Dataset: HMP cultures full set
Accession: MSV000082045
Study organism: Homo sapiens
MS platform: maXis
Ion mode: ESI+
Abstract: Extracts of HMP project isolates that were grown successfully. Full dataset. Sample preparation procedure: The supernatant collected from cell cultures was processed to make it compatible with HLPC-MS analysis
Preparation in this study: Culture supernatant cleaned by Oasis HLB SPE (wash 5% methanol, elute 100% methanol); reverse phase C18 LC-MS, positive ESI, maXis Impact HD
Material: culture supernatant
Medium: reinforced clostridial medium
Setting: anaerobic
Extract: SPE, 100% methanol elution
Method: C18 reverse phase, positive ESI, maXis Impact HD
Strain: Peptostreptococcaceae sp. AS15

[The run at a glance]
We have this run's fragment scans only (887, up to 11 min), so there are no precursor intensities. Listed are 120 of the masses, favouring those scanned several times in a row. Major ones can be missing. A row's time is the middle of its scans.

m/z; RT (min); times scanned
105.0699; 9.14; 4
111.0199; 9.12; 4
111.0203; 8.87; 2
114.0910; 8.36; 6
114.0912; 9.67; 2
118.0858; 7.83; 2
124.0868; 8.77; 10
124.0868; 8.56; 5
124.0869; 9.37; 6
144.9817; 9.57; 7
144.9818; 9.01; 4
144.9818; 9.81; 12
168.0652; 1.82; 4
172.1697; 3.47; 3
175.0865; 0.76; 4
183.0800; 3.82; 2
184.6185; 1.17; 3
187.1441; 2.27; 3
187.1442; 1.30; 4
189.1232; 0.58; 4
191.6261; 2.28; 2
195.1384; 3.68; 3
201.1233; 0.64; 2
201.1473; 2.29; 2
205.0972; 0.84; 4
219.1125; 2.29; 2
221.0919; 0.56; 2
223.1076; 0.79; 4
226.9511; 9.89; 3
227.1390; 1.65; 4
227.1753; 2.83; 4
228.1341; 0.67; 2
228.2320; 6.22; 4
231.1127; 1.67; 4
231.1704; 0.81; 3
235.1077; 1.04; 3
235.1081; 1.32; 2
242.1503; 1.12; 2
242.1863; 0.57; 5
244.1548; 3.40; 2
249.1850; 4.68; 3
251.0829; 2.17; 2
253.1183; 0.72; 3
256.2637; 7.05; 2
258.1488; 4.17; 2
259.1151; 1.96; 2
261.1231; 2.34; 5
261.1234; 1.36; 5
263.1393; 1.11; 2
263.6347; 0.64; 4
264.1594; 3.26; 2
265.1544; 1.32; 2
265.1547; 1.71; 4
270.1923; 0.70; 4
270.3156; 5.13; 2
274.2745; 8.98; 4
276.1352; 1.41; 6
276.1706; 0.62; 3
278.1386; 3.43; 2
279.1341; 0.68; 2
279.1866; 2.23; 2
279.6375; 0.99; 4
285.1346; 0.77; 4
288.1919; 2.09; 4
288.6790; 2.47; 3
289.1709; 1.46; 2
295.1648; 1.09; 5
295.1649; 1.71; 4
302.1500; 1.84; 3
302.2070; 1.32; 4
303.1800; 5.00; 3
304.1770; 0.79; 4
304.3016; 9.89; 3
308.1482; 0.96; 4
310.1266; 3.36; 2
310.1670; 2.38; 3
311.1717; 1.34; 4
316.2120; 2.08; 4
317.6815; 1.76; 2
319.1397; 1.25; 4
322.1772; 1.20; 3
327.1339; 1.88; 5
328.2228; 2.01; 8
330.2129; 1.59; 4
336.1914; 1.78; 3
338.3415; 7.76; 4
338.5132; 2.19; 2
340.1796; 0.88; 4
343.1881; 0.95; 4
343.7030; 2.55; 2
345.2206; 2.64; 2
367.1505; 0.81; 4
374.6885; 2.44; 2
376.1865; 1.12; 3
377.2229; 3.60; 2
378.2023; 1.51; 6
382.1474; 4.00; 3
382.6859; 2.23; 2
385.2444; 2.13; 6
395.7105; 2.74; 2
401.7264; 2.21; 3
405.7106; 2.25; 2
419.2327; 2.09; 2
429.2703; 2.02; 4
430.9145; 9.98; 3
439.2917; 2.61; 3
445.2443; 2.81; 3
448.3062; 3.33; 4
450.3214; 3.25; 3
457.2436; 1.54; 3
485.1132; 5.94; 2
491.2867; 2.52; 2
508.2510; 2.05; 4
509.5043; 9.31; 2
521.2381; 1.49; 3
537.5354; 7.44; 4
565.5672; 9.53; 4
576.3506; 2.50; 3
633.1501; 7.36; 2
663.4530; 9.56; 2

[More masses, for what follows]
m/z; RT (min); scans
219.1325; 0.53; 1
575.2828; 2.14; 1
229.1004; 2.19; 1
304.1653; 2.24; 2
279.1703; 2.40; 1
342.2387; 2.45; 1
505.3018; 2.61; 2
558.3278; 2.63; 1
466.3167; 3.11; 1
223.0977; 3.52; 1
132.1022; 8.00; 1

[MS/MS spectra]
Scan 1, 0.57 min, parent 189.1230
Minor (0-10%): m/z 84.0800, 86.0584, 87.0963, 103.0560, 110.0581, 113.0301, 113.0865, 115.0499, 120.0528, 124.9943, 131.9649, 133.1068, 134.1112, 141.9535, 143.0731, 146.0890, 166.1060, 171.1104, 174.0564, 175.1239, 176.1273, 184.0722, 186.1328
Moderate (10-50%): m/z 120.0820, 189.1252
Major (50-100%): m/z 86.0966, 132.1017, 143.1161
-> Putatively Gly-Leu (C8H16N2O3, [M+H]+): CC(C)CC(NC(=O)CN)C(=O)O No standard was run, so an isomer is possible.
Fragment ions:
86.0966 C5H12N+
132.1017 C6H14NO2+

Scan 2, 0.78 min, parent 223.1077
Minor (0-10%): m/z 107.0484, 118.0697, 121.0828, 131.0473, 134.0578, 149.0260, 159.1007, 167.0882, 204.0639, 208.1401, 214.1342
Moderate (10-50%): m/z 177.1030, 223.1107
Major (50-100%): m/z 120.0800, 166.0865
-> Glycyl-L-phenylalanine, C11H14N2O3, [M+H]+, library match (level 2). SMILES NCC(=O)NC(Cc1ccccc1)C(=O)O.
Fragment ions:
120.0800 C8H10N+ phenylalanine immonium
166.0865 C9H12NO2+ from *NC(Cc1ccccc1)C(=O)O
177.1030 C10H13N2O+

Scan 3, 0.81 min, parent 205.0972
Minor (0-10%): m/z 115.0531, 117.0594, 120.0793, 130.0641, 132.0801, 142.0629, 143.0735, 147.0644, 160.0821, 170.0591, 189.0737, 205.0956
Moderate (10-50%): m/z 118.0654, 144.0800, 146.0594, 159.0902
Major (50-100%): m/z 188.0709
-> Level 2: Tryptophan | C11H12N2O2 | [M+H]+ | NC(Cc1c[nH]c2ccccc12)C(=O)O. (Indoles and derivatives).
Fragment ions:
115.0531 C9H7+
118.0654 C8H8N+ from *c1c[nH]c2ccccc12
130.0641 C9H8N+ indolylmethyl (quinolinium)
132.0801 C9H10N+ from *Cc1c[nH]c2ccccc12
144.0800 C10H10N+
146.0594 C9H8NO+
159.0902 C10H11N2+ tryptophan immonium
170.0591 C11H8NO+
188.0709 C11H10NO2+
205.0956 C11H13N2O2+ precursor

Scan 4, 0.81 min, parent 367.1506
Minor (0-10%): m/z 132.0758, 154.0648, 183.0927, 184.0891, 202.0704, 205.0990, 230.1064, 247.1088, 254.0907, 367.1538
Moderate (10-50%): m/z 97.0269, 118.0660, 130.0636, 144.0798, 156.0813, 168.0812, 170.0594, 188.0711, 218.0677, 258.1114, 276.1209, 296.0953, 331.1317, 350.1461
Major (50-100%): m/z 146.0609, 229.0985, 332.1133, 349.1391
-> Likely 1-beta-D-Glucopyranosyl-L-tryptophan, NC(Cc1cn(C2OC(CO)C(O)C(O)C2O)c2ccccc12)C(=O)O or a close isomer (C17H22N2O7, [M+H]+). Confidence 0.82.
Fragment ions:
97.0269 C5H5O2+
118.0660 C8H8N+
130.0636 C9H8N+
144.0798 C10H10N+
146.0609 C9H8NO+
154.0648 C11H8N+
156.0813 C11H10N+
168.0812 C12H10N+
170.0594 C11H8NO+
188.0711 C11H10NO2+
202.0704 C8H12NO5+
218.0677 C11H10N2O3+•
247.1088 C13H15N2O3+
258.1114 C15H16NO3+
276.1209 C15H18NO4+
332.1133 C17H18NO6+
349.1391 C17H21N2O6+
350.1461 C17H22N2O6+•

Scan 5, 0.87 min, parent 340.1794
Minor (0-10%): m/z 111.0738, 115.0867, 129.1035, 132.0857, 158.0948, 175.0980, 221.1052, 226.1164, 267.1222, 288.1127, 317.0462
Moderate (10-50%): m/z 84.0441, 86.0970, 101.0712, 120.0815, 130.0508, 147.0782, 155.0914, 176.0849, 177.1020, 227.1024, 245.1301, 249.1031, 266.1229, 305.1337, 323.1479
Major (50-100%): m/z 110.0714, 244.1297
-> Likely Alogliptin, Cn1c(=O)cc(N2CCCC(N)C2)n(Cc2ccccc2C#N)c1=O or a close isomer (C18H21N5O2, [M+H]+). A better scan would help confirm this. Confidence 0.71.
Possible structures for C18H21N5O2 [M+H]+ (probability):
0.38 Alogliptin, Cn1c(=O)cc(N2CCCC(N)C2)n(Cc2ccccc2C#N)c1=O
0.62 none of these
Fragment ions:
84.0441 C4H6NO+
86.0970 C5H12N+
101.0712 C4H9N2O+
110.0714 C5H8N3+
115.0867 C5H11N2O+
120.0815 C8H10N+
147.0782 C8H9N3+•
155.0914 C6H11N4O+
158.0948 C11H12N+
175.0980 C9H11N4+
177.1020 C10H13N2O+
221.1052 C15H13N2+
244.1297 C13H16N4O+•
249.1031 C16H13N2O+
267.1222 C15H15N4O+
323.1479 C18H19N4O2+

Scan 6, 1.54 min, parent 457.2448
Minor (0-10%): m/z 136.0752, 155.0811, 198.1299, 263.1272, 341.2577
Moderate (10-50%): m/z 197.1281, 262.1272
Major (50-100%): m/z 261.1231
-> [M+H]+ of C24H32N4O5; a weak lead is Mabetailiamide, CC(C)C1NC(=O)C2CCCN2C(=O)C(Cc2ccc(O)cc2)NC(=O)C2CCCN2C1=O or something close to it. Confidence 0.60. Class: Carboxylic acids and derivatives.
Fragment ions:
136.0752 C8H10NO+
197.1281 C10H17N2O2+
261.1231 C14H17N2O3+

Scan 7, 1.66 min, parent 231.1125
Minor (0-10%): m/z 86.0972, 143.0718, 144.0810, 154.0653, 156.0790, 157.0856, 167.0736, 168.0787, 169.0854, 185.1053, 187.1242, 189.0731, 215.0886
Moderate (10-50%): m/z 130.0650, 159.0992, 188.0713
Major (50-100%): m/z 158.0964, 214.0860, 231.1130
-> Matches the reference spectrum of Tetrahydroharman-3-carboxylic acid. Formula C13H14N2O2, ion [M+H]+, structure CC1NC(C(=O)O)Cc2c1[nH]c1ccccc21. Belongs to Harmala alkaloids.
Fragment ions:
130.0650 C9H8N+ indolylmethyl (quinolinium)
144.0810 C10H10N+
154.0653 C11H8N+
158.0964 C11H12N+
188.0713 C11H10NO2+
214.0860 C13H12NO2+
231.1130 C13H15N2O2+ precursor

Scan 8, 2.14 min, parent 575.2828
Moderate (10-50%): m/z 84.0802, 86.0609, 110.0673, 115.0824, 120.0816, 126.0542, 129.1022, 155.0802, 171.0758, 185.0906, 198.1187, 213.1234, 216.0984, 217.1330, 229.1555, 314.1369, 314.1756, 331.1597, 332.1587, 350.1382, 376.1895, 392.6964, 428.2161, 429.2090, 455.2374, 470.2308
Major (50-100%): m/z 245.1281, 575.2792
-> [M+H]+ of C27H38N6O8; a weak lead is NC(=O)CCC(NC(=O)C1CCCN1C(=O)C1CCCN1C(=O)C(N)Cc1ccccc1)C(=O)NC(CO)C(=O)O or something close to it. Confidence 0.67. Class: Polypeptides. A better scan would help confirm this.
Fragment ions:
84.0802 C5H10N+
86.0609 C4H8NO+
120.0816 C8H10N+
126.0542 C6H8NO2+
129.1022 C6H13N2O+
155.0802 C7H11N2O2+
171.0758 C7H11N2O3+
185.0906 C8H13N2O3+
213.1234 C10H17N2O3+
217.1330 C13H17N2O+
229.1555 C11H21N2O3+
245.1281 C14H17N2O2+
314.1756 C19H24NO3+
331.1597 C13H23N4O6+
332.1587 C17H22N3O4+
350.1382 C21H20NO4+
376.1895 C24H26NO3+
428.2161 C23H30N3O5+
470.2308 C25H32N3O6+
575.2792 C27H39N6O8+ precursor

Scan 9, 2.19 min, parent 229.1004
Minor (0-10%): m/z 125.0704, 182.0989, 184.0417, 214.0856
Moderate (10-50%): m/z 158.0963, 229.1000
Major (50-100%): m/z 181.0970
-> [M+H]+ of C10H16N2O2S; a weak lead is cyclo(methionylpropyl), CSCCC1NC(=O)C2CCCN2C1=O or something close to it. Confidence 0.64.
Fragment ions:
125.0704 C6H9N2O+
181.0970 C9H13N2O2+
229.1000 C10H17N2O2S+ precursor

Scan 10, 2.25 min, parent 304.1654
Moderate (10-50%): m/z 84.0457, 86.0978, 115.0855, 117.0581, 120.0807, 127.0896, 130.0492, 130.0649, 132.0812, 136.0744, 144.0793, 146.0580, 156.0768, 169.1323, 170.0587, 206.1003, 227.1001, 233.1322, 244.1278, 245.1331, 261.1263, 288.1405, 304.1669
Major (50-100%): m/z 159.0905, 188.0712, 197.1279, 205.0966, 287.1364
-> Likely Val-trp, CC(C)C(N)C(=O)NC(Cc1c[nH]c2ccccc12)C(=O)O or a close isomer (C16H21N3O3, [M+H]+). Confidence 0.77. Class: Carboxylic acids and derivatives.
Possible structures for C16H21N3O3 [M+H]+ (probability):
0.18 Val-trp, CC(C)C(N)C(=O)NC(Cc1c[nH]c2ccccc12)C(=O)O
0.09 2-(2-aminopentanoylamino)-3-(1H-indol-3-yl)propanoic acid, CCCC(N)C(=O)NC(Cc1c[nH]c2ccccc12)C(=O)O
0.04 tryptophylvaline, CC(C)C(NC(=O)C(N)Cc1c[nH]c2ccccc12)C(=O)O
0.69 none of these
Fragment ions:
115.0855 C5H11N2O+
117.0581 C8H7N+•
120.0807 C8H10N+
130.0492 C5H8NO3+
130.0649 C9H8N+
132.0812 C9H10N+
136.0744 C8H10NO+
144.0793 C10H10N+
156.0768 C6H10N3O2+
159.0905 C10H11N2+
169.1323 C9H17N2O+
170.0587 C11H8NO+
188.0712 C11H10NO2+
197.1279 C10H17N2O2+
205.0966 C11H13N2O2+
287.1364 C16H19N2O3+
304.1669 C16H22N3O3+ precursor

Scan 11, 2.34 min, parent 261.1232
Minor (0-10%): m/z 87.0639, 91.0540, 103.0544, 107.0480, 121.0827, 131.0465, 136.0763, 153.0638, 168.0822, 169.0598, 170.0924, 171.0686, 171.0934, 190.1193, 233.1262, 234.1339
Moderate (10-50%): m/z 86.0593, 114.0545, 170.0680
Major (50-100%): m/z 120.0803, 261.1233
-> Level 3: C14H16N2O3 | [M+H]+ | cyclo(Phe-4-Hyp) or isomer | O=C1NC(Cc2ccccc2)C(=O)N2CC(O)CC12.
Fragment ions:
103.0544 C8H7+
114.0545 C5H8NO2+
120.0803 C8H10N+
170.0680 C7H10N2O3+•
233.1262 C13H17N2O2+
261.1233 C14H17N2O3+ precursor

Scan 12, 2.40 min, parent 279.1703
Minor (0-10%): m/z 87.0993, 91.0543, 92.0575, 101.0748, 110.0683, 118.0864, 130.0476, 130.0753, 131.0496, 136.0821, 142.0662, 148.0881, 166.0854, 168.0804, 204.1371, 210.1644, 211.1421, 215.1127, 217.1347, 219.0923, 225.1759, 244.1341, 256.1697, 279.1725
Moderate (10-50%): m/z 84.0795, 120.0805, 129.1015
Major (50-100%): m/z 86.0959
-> [M+H]+ of C15H22N2O3; a weak lead is H-Leu-Phe-OH, CC(C)CC(N)C(=O)NC(Cc1ccccc1)C(=O)O or something close to it. Confidence 0.55.
Possible structures for C15H22N2O3 [M+H]+ (probability):
0.07 H-Leu-Phe-OH, CC(C)CC(N)C(=O)NC(Cc1ccccc1)C(=O)O
0.07 H-Ile-Phe, CCC(C)C(N)C(=O)NC(Cc1ccccc1)C(=O)O
0.86 none of these
Fragment ions:
84.0795 C5H10N+
86.0959 C5H12N+
91.0543 C7H7+
120.0805 C8H10N+
129.1015 C6H13N2O+
131.0496 C9H7O+
166.0854 C9H12NO2+
168.0804 C12H10N+
211.1421 C11H19N2O2+
244.1341 C15H18NO2+
279.1725 C15H23N2O3+ precursor

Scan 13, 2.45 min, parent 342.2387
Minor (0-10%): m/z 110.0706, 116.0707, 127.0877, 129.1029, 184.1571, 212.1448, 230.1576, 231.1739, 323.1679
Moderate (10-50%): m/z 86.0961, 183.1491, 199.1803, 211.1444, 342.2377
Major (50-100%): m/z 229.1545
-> diprotin A, CCC(C)C(N)C(=O)N1CCCC1C(=O)NC(C(=O)O)C(C)CC or a close isomer (C17H31N3O4, [M+H]+). Confidence 0.94. Class: Carboxylic acids and derivatives.
Possible structures for C17H31N3O4 [M+H]+ (probability):
0.19 diprotin A, CCC(C)C(N)C(=O)N1CCCC1C(=O)NC(C(=O)O)C(C)CC
0.07 Leu-Pro-Ile, CCC(C)C(NC(=O)C1CCCN1C(=O)C(N)CC(C)C)C(=O)O
0.06 Ile-Pro-Leu, CCC(C)C(N)C(=O)N1CCCC1C(=O)NC(CC(C)C)C(=O)O
0.05 Leu-Pro-Leu, CC(C)CC(N)C(=O)N1CCCC1C(=O)NC(CC(C)C)C(=O)O
0.63 none of these
Fragment ions:
86.0961 C5H12N+
110.0706 C5H8N3+
183.1491 C10H19N2O+
199.1803 C11H23N2O+
211.1444 C11H19N2O2+
229.1545 C11H21N2O3+
342.2377 C17H32N3O4+ precursor

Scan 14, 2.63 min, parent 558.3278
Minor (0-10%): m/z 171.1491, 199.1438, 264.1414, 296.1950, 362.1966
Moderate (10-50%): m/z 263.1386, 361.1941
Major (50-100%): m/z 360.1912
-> Likely CC(C)C(N)C(=O)NC(C(=O)N1CCCC1C(=O)N1CCCC1C(=O)NC(Cc1ccccc1)C(=O)O)C(C)C or a close isomer (C29H43N5O6, [M+H]+). Confidence 0.78. Class: Polypeptides.
Fragment ions:
263.1386 C14H19N2O3+
360.1912 C19H26N3O4+

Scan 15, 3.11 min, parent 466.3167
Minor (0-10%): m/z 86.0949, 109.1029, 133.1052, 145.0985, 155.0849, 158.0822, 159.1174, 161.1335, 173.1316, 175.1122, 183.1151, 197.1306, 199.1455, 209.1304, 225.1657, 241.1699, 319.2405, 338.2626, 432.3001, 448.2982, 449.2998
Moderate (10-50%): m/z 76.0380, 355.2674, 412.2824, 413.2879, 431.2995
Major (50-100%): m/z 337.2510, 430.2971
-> Formula C26H43NO6, ion [M+H]+. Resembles glycohyocholic acid (CC(CCC(=O)NCC(=O)O)C1CCC2C3C(O)C(O)C4CC(O)CCC4(C)C3CCC12C) but not peak for peak; possibly an isomer.
Fragment ions:
76.0380 C2H6NO2+
319.2405 C24H31+
337.2510 C24H33O+
412.2824 C26H38NO3+
413.2879 C23H41O6+
430.2971 C26H40NO4+

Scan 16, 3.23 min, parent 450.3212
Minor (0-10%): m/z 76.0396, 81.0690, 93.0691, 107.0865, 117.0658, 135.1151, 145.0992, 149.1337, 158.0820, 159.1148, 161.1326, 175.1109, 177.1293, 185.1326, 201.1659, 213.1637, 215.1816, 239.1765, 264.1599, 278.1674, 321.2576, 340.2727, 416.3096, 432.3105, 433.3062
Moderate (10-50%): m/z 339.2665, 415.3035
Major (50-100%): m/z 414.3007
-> [M+H]+ of C26H43NO5. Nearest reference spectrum Glycoursodeoxycholic acid, CC(CCC(=O)NCC(=O)O)C1CCC2C3C(O)CC4CC(O)CCC4(C)C3CCC12C; the fit is partial, so an isomer is as likely. The isomer glycodeoxycholic acid (CC(CCC(=O)NCC(=O)O)C1CCC2C3CCC4CC(O)CCC4(C)C3CC(O)C12C) fits about as well. Class: Steroids and steroid derivatives.
Fragment ions:
76.0396 C2H6NO2+
81.0690 C6H9+
93.0691 C7H9+
161.1326 C12H17+
175.1109 C12H15O+
185.1326 C14H17+
213.1637 C16H21+
321.2576 C24H33+
339.2665 C24H35O+
414.3007 C26H40NO3+
432.3105 C26H42NO4+

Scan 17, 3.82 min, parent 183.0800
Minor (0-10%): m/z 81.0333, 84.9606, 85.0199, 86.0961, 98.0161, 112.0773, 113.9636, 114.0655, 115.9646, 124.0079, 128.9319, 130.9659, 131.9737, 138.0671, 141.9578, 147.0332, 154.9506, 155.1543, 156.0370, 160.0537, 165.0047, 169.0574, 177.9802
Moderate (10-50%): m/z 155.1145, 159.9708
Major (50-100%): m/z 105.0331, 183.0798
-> [M+H]+ of C13H10O; best candidate, uncertain: Benzophenone, O=C(c1ccccc1)c1ccccc1. Confidence 0.58. Class: Benzene and substituted derivatives.
Possible structures for C13H10O [M+H]+ (probability):
0.58 Benzophenone, O=C(c1ccccc1)c1ccccc1
0.42 none of these
Fragment ions:
81.0333 C5H5O+
105.0331 C7H5O+
183.0798 C13H11O+ precursor

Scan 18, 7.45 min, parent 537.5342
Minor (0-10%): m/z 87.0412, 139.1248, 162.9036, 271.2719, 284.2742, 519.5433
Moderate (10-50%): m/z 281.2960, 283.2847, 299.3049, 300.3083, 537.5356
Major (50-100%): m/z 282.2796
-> [M+H]+ of C34H68N2O2; a weak lead is N-[2-(hexadecanoylamino)ethyl]hexadecanamide, CCCCCCCCCCCCCCCC(=O)NCCNC(=O)CCCCCCCCCCCCCCC or something close to it. Confidence 0.66. Class: Fatty Acyls.
Fragment ions:
281.2960 C18H37N2+
282.2796 C18H36NO+
299.3049 C18H39N2O+
537.5356 C34H69N2O2+ precursor

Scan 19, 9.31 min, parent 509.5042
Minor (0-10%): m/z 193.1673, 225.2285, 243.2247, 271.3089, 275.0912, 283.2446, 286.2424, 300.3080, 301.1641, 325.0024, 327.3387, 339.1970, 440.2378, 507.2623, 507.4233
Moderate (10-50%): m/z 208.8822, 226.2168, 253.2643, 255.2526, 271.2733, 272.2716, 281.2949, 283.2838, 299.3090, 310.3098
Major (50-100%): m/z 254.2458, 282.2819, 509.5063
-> [M+H]+ of C32H64N2O2; a weak lead is N-[2-(tetradecanoylamino)ethyl]hexadecanamide, CCCCCCCCCCCCCCCC(=O)NCCNC(=O)CCCCCCCCCCCCC or something close to it. A better scan would help confirm this. Confidence 0.68.
Fragment ions:
226.2168 C14H28NO+
253.2643 C16H33N2+
254.2458 C16H32NO+
271.2733 C16H35N2O+
271.3089 C17H39N2+
281.2949 C18H37N2+
310.3098 C20H40NO+
509.5063 C32H65N2O2+ precursor

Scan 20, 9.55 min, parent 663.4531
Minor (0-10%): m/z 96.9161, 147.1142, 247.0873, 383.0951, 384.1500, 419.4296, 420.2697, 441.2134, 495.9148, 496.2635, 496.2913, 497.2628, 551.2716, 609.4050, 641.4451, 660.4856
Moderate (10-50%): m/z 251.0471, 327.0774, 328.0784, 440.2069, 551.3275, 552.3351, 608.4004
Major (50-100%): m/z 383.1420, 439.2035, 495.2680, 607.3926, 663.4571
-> [M+H]+ of C42H63O4P. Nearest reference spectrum Tris(2,4-di-tert-butylphenyl)phosphate, CC(C)(C)c1ccc(OP(=O)(Oc2ccc(C(C)(C)C)cc2C(C)(C)C)Oc2ccc(C(C)(C)C)cc2C(C)(C)C)c(C(C)(C)C)c1; the fit is partial, so an isomer is as likely.
Fragment ions:
383.1420 C22H24O4P+
439.2035 C26H32O4P+
495.2680 C30H40O4P+
551.3275 C34H48O4P+
552.3351 C34H49O4P+•
607.3926 C38H56O4P+
608.4004 C38H57O4P+•
663.4571 C42H64O4P+ precursor

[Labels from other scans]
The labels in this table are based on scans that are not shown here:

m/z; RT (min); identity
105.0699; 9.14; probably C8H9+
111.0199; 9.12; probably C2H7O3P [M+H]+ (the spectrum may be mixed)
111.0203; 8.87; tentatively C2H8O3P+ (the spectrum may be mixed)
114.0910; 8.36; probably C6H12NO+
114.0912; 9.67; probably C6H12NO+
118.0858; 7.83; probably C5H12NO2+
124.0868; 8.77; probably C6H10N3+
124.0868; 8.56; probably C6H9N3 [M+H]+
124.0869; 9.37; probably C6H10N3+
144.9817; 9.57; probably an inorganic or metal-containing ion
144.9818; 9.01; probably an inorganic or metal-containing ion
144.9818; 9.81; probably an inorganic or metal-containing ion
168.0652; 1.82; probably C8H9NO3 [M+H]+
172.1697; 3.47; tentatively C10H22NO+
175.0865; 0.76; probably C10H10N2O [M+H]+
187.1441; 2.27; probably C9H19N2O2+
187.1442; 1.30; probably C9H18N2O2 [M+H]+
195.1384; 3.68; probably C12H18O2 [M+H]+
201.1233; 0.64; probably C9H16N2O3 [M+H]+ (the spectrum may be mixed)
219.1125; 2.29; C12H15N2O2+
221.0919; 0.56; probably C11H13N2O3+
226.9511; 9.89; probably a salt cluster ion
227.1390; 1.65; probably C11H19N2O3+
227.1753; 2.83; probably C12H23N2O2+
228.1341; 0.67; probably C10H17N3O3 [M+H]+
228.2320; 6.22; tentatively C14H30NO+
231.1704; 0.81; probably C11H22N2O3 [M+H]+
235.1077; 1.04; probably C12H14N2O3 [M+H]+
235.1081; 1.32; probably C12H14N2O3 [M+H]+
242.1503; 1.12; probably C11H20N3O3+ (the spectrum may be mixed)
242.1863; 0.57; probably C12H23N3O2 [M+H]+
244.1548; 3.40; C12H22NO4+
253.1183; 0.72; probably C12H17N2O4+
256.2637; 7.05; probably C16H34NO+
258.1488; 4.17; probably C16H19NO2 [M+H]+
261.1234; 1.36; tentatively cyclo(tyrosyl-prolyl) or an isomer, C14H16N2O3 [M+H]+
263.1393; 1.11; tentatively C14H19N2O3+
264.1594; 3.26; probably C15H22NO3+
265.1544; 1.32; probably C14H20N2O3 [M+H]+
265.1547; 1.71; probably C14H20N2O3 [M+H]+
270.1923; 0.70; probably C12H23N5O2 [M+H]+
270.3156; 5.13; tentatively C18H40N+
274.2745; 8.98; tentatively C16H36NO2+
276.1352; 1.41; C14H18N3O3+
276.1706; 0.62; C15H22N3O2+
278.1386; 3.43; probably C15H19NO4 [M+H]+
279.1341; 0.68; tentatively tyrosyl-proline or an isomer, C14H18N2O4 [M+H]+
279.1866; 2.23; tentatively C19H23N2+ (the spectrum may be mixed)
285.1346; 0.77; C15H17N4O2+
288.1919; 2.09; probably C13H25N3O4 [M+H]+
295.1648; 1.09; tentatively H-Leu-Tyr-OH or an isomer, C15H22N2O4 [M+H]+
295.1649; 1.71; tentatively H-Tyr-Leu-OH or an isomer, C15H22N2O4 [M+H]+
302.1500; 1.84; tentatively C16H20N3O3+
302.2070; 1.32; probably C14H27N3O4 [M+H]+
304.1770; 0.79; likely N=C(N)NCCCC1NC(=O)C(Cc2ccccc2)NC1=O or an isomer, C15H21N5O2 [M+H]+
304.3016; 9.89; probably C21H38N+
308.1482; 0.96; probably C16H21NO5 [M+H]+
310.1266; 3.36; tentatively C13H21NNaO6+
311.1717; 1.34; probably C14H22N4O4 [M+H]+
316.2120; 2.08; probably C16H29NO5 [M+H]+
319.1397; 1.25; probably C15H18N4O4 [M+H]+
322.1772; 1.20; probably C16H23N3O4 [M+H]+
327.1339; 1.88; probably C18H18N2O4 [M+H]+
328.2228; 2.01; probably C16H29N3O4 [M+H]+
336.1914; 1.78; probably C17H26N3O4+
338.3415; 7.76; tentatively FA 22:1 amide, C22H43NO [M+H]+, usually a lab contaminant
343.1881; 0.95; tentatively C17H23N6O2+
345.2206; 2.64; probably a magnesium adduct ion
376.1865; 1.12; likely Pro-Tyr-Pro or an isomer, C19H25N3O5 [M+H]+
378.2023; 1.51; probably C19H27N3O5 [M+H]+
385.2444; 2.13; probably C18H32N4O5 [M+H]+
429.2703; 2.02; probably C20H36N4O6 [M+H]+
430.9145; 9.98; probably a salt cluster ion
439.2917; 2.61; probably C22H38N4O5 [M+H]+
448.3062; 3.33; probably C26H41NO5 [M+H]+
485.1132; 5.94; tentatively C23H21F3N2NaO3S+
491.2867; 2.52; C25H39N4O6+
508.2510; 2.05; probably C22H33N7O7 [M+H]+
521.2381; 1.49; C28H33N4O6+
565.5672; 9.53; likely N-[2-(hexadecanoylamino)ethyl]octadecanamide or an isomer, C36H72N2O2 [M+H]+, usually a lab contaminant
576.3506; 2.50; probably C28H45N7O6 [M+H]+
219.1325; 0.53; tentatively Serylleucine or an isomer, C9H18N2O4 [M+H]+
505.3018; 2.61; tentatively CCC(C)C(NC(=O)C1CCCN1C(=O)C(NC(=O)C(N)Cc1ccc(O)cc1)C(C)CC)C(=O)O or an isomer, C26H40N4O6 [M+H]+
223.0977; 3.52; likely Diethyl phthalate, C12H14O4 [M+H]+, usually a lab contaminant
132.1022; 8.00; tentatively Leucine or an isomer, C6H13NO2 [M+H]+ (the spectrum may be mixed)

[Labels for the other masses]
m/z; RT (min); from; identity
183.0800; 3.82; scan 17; tentatively Benzophenone, C13H10O [M+H]+, usually a lab contaminant
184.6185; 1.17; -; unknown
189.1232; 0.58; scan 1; putatively Gly-Leu or an isomer, C8H16N2O3 [M+H]+
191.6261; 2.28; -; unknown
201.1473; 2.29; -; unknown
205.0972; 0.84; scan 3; putatively Tryptophan, C11H12N2O2 [M+H]+
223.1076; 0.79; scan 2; putatively Glycyl-L-phenylalanine, C11H14N2O3 [M+H]+
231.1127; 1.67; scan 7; putatively Tetrahydroharman-3-carboxylic acid, C13H14N2O2 [M+H]+
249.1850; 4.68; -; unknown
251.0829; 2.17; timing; probably [M+Na]+ of the molecule that gives 229.1004 (tentatively cyclo(methionylpropyl) or an isomer)
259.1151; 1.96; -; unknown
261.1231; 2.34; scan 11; tentatively cyclo(Phe-4-Hyp) or an isomer, C14H16N2O3 [M+H]+
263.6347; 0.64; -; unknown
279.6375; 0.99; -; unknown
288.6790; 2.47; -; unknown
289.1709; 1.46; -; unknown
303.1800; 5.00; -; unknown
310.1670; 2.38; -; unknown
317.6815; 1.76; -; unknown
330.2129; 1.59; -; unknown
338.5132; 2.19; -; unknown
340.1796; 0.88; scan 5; likely Alogliptin or an isomer, C18H21N5O2 [M+H]+
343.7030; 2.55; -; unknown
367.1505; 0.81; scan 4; likely 1-beta-D-Glucopyranosyl-L-tryptophan or an isomer, C17H22N2O7 [M+H]+
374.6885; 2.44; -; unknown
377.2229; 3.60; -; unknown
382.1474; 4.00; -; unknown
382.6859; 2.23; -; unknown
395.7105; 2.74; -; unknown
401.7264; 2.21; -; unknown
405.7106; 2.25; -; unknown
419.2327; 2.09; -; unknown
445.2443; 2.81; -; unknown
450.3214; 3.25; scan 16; tentatively Glycoursodeoxycholic acid or an isomer, C26H43NO5 [M+H]+
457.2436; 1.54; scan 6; tentatively Mabetailiamide or an isomer, C24H32N4O5 [M+H]+
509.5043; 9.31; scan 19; tentatively N-[2-(tetradecanoylamino)ethyl]hexadecanamide or an isomer, C32H64N2O2 [M+H]+, usually a lab contaminant
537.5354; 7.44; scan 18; tentatively N-[2-(hexadecanoylamino)ethyl]hexadecanamide or an isomer, C34H68N2O2 [M+H]+, usually a lab contaminant
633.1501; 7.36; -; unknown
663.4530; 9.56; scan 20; tentatively Tris(2,4-di-tert-butylphenyl)phosphate or an isomer, C42H63O4P [M+H]+, usually a lab contaminant
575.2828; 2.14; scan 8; tentatively NC(=O)CCC(NC(=O)C1CCCN1C(=O)C1CCCN1C(=O)C(N)Cc1ccccc1)C(=O)NC(CO)C(=O)O or an isomer, C27H38N6O8 [M+H]+
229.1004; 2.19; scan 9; tentatively cyclo(methionylpropyl) or an isomer, C10H16N2O2S [M+H]+
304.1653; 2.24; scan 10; likely Val-trp or an isomer, C16H21N3O3 [M+H]+
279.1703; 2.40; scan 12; tentatively H-Leu-Phe-OH or an isomer, C15H22N2O3 [M+H]+
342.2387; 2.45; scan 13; diprotin A or an isomer, C17H31N3O4 [M+H]+
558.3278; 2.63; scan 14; likely CC(C)C(N)C(=O)NC(C(=O)N1CCCC1C(=O)N1CCCC1C(=O)NC(Cc1ccccc1)C(=O)O)C(C)C or an isomer, C29H43N5O6 [M+H]+
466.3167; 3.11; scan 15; tentatively glycohyocholic acid or an isomer, C26H43NO6 [M+H]+

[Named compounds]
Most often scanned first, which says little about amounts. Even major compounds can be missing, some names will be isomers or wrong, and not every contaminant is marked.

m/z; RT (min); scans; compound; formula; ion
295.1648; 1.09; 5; tentatively H-Leu-Tyr-OH or an isomer; C15H22N2O4; [M+H]+
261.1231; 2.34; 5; tentatively cyclo(Phe-4-Hyp) or an isomer; C14H16N2O3; [M+H]+
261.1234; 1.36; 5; tentatively cyclo(tyrosyl-prolyl) or an isomer; C14H16N2O3; [M+H]+
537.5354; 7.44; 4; tentatively N-[2-(hexadecanoylamino)ethyl]hexadecanamide or an isomer, usually a lab contaminant; C34H68N2O2; [M+H]+
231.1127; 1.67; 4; putatively Tetrahydroharman-3-carboxylic acid; C13H14N2O2; [M+H]+
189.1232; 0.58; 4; putatively Gly-Leu or an isomer; C8H16N2O3; [M+H]+
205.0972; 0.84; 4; putatively Tryptophan; C11H12N2O2; [M+H]+
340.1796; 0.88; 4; likely Alogliptin or an isomer; C18H21N5O2; [M+H]+
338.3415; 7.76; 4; tentatively FA 22:1 amide, usually a lab contaminant; C22H43NO; [M+H]+
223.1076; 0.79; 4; putatively Glycyl-L-phenylalanine; C11H14N2O3; [M+H]+
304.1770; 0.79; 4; likely N=C(N)NCCCC1NC(=O)C(Cc2ccccc2)NC1=O or an isomer; C15H21N5O2; [M+H]+
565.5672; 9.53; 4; likely N-[2-(hexadecanoylamino)ethyl]octadecanamide or an isomer, usually a lab contaminant; C36H72N2O2; [M+H]+
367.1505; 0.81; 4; likely 1-beta-D-Glucopyranosyl-L-tryptophan or an isomer; C17H22N2O7; [M+H]+
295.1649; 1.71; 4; tentatively H-Tyr-Leu-OH or an isomer; C15H22N2O4; [M+H]+
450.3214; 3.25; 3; tentatively Glycoursodeoxycholic acid or an isomer; C26H43NO5; [M+H]+
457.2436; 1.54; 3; tentatively Mabetailiamide or an isomer; C24H32N4O5; [M+H]+
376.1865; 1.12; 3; likely Pro-Tyr-Pro or an isomer; C19H25N3O5; [M+H]+
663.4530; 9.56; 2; tentatively Tris(2,4-di-tert-butylphenyl)phosphate or an isomer, usually a lab contaminant; C42H63O4P; [M+H]+
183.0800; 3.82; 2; tentatively Benzophenone, usually a lab contaminant; C13H10O; [M+H]+
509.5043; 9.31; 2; tentatively N-[2-(tetradecanoylamino)ethyl]hexadecanamide or an isomer, usually a lab contaminant; C32H64N2O2; [M+H]+
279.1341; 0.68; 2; tentatively tyrosyl-proline or an isomer; C14H18N2O4; [M+H]+
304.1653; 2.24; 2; likely Val-trp or an isomer; C16H21N3O3; [M+H]+
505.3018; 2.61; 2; tentatively CCC(C)C(NC(=O)C1CCCN1C(=O)C(NC(=O)C(N)Cc1ccc(O)cc1)C(C)CC)C(=O)O or an isomer; C26H40N4O6; [M+H]+
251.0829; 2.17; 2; tentatively cyclo(methionylpropyl) or an isomer; C10H16N2O2S; probably [M+Na]+
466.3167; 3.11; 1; tentatively glycohyocholic acid or an isomer; C26H43NO6; [M+H]+
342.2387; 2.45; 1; diprotin A or an isomer; C17H31N3O4; [M+H]+
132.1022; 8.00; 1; tentatively Leucine or an isomer (the spectrum may be mixed); C6H13NO2; [M+H]+
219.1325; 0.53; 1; tentatively Serylleucine or an isomer; C9H18N2O4; [M+H]+
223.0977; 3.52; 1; likely Diethyl phthalate, usually a lab contaminant; C12H14O4; [M+H]+
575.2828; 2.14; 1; tentatively NC(=O)CCC(NC(=O)C1CCCN1C(=O)C1CCCN1C(=O)C(N)Cc1ccccc1)C(=O)NC(CO)C(=O)O or an isomer; C27H38N6O8; [M+H]+
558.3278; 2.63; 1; likely CC(C)C(N)C(=O)NC(C(=O)N1CCCC1C(=O)N1CCCC1C(=O)NC(Cc1ccccc1)C(=O)O)C(C)C or an isomer; C29H43N5O6; [M+H]+
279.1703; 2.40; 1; tentatively H-Leu-Phe-OH or an isomer; C15H22N2O3; [M+H]+